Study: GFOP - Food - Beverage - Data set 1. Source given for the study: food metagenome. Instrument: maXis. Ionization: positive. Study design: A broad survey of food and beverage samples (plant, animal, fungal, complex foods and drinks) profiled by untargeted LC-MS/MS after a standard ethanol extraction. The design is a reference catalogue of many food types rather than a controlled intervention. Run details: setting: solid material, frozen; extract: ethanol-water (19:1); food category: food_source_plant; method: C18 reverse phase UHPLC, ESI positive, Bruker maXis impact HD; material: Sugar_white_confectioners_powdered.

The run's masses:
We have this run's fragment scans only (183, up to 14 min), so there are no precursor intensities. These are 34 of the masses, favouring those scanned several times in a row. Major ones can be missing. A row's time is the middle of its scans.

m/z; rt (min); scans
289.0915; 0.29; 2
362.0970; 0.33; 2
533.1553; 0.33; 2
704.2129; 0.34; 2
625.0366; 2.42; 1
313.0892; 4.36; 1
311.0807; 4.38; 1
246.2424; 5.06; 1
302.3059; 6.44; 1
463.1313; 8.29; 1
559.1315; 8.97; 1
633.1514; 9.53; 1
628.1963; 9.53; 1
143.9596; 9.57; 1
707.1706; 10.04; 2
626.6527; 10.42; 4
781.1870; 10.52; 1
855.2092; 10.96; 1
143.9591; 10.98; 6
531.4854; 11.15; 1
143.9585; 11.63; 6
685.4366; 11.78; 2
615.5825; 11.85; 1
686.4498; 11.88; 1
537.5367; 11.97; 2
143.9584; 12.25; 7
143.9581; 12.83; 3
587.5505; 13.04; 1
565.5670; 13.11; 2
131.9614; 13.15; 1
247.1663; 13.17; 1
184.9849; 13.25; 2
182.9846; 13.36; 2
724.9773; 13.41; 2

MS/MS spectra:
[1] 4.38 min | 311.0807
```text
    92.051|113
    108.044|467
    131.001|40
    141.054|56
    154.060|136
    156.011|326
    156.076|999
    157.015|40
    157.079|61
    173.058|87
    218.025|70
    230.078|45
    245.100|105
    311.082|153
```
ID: [M+H]+ of C12H14N4O4S, probably Sulfadimethoxine, COc1cc(NS(=O)(=O)c2ccc(N)cc2)nc(OC)n1. (p = 0.78). Likely class: Benzene and substituted derivatives.
Chance of each structure for C12H14N4O4S [M+H]+: Sulfadimethoxine, COc1cc(NS(=O)(=O)c2ccc(N)cc2)nc(OC)n1 (0.78); sulphamoprine, COc1cc(OC)nc(NS(=O)(=O)c2ccc(N)cc2)n1 (0.09); Sulfadoxine, COc1ncnc(NS(=O)(=O)c2ccc(N)cc2)c1OC (0.05); none of these (0.08)
Assigned peaks: m/z 108.044 C6H6NO+; m/z 141.054 C7H9O3+; m/z 156.011 C6H6NO2S+ (*S(=O)(=O)c1ccc(N)cc1); m/z 156.076 C6H10N3O2+ (*Nc1cc(OC)nc(OC)n1); m/z 311.082 C12H15N4O4S+ (precursor)

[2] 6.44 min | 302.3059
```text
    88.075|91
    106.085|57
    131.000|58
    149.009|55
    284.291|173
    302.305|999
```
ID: Likely formula C18H39NO2 ([M+H]+, ion C18H40NO2+).

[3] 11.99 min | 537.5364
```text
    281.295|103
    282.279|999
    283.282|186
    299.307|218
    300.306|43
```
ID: [M+H]+ of C34H68N2O2; a weak lead is N-[2-(hexadecanoylamino)ethyl]hexadecanamide, CCCCCCCCCCCCCCCC(=O)NCCNC(=O)CCCCCCCCCCCCCCC or something close to it. (p = 0.68). Likely class: Fatty Acyls.
Assigned peaks: m/z 281.295 C18H37N2+; m/z 282.279 C18H36NO+; m/z 299.307 C18H39N2O+

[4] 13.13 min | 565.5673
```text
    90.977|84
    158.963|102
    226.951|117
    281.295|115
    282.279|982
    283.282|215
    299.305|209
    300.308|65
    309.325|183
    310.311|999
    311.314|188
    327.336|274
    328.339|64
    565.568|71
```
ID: Likely N-[2-(hexadecanoylamino)ethyl]octadecanamide, CCCCCCCCCCCCCCCCCC(=O)NCCNC(=O)CCCCCCCCCCCCCCC or a close isomer (C36H72N2O2, [M+H]+). (p = 0.73). Likely class: Fatty Acyls.
Assigned peaks: m/z 281.295 C18H37N2+; m/z 282.279 C18H36NO+; m/z 299.305 C18H39N2O+; m/z 309.325 C20H41N2+; m/z 310.311 C20H40NO+; m/z 327.336 C20H43N2O+; m/z 565.568 C36H73N2O2+ (precursor)

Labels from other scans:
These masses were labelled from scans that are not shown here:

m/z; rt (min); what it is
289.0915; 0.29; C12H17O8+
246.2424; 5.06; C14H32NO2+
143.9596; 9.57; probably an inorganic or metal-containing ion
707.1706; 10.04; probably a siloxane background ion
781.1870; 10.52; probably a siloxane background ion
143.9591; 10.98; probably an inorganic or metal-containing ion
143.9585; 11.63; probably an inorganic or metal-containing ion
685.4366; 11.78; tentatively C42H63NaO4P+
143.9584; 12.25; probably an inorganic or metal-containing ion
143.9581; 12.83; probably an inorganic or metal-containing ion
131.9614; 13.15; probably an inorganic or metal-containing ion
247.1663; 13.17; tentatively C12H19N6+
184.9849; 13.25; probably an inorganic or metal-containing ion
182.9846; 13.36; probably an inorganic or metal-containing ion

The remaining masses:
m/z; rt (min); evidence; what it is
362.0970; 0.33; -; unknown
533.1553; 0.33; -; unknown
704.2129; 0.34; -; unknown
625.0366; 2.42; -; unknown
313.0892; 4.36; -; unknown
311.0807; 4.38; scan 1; likely Sulfadimethoxine, C12H14N4O4S [M+H]+, often an added standard
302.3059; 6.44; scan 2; probably C18H39NO2 [M+H]+
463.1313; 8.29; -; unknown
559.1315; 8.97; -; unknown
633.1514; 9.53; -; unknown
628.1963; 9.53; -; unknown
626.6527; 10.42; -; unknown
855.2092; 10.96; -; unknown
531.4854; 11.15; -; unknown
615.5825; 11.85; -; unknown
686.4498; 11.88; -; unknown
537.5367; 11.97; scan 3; tentatively N-[2-(hexadecanoylamino)ethyl]hexadecanamide or an isomer, C34H68N2O2 [M+H]+, usually a lab contaminant
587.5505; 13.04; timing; probably [M+Na]+ of the molecule that gives 565.5670 (likely N-[2-(hexadecanoylamino)ethyl]octadecanamide or an isomer), usually a lab contaminant
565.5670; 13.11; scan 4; likely N-[2-(hexadecanoylamino)ethyl]octadecanamide or an isomer, C36H72N2O2 [M+H]+, usually a lab contaminant
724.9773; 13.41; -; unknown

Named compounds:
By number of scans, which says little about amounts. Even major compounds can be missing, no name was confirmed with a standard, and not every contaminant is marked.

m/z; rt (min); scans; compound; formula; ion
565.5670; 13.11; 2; likely N-[2-(hexadecanoylamino)ethyl]octadecanamide or an isomer, usually a lab contaminant; C36H72N2O2; [M+H]+
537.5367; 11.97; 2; tentatively N-[2-(hexadecanoylamino)ethyl]hexadecanamide or an isomer, usually a lab contaminant; C34H68N2O2; [M+H]+
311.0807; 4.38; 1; likely Sulfadimethoxine, often an added standard; C12H14N4O4S; [M+H]+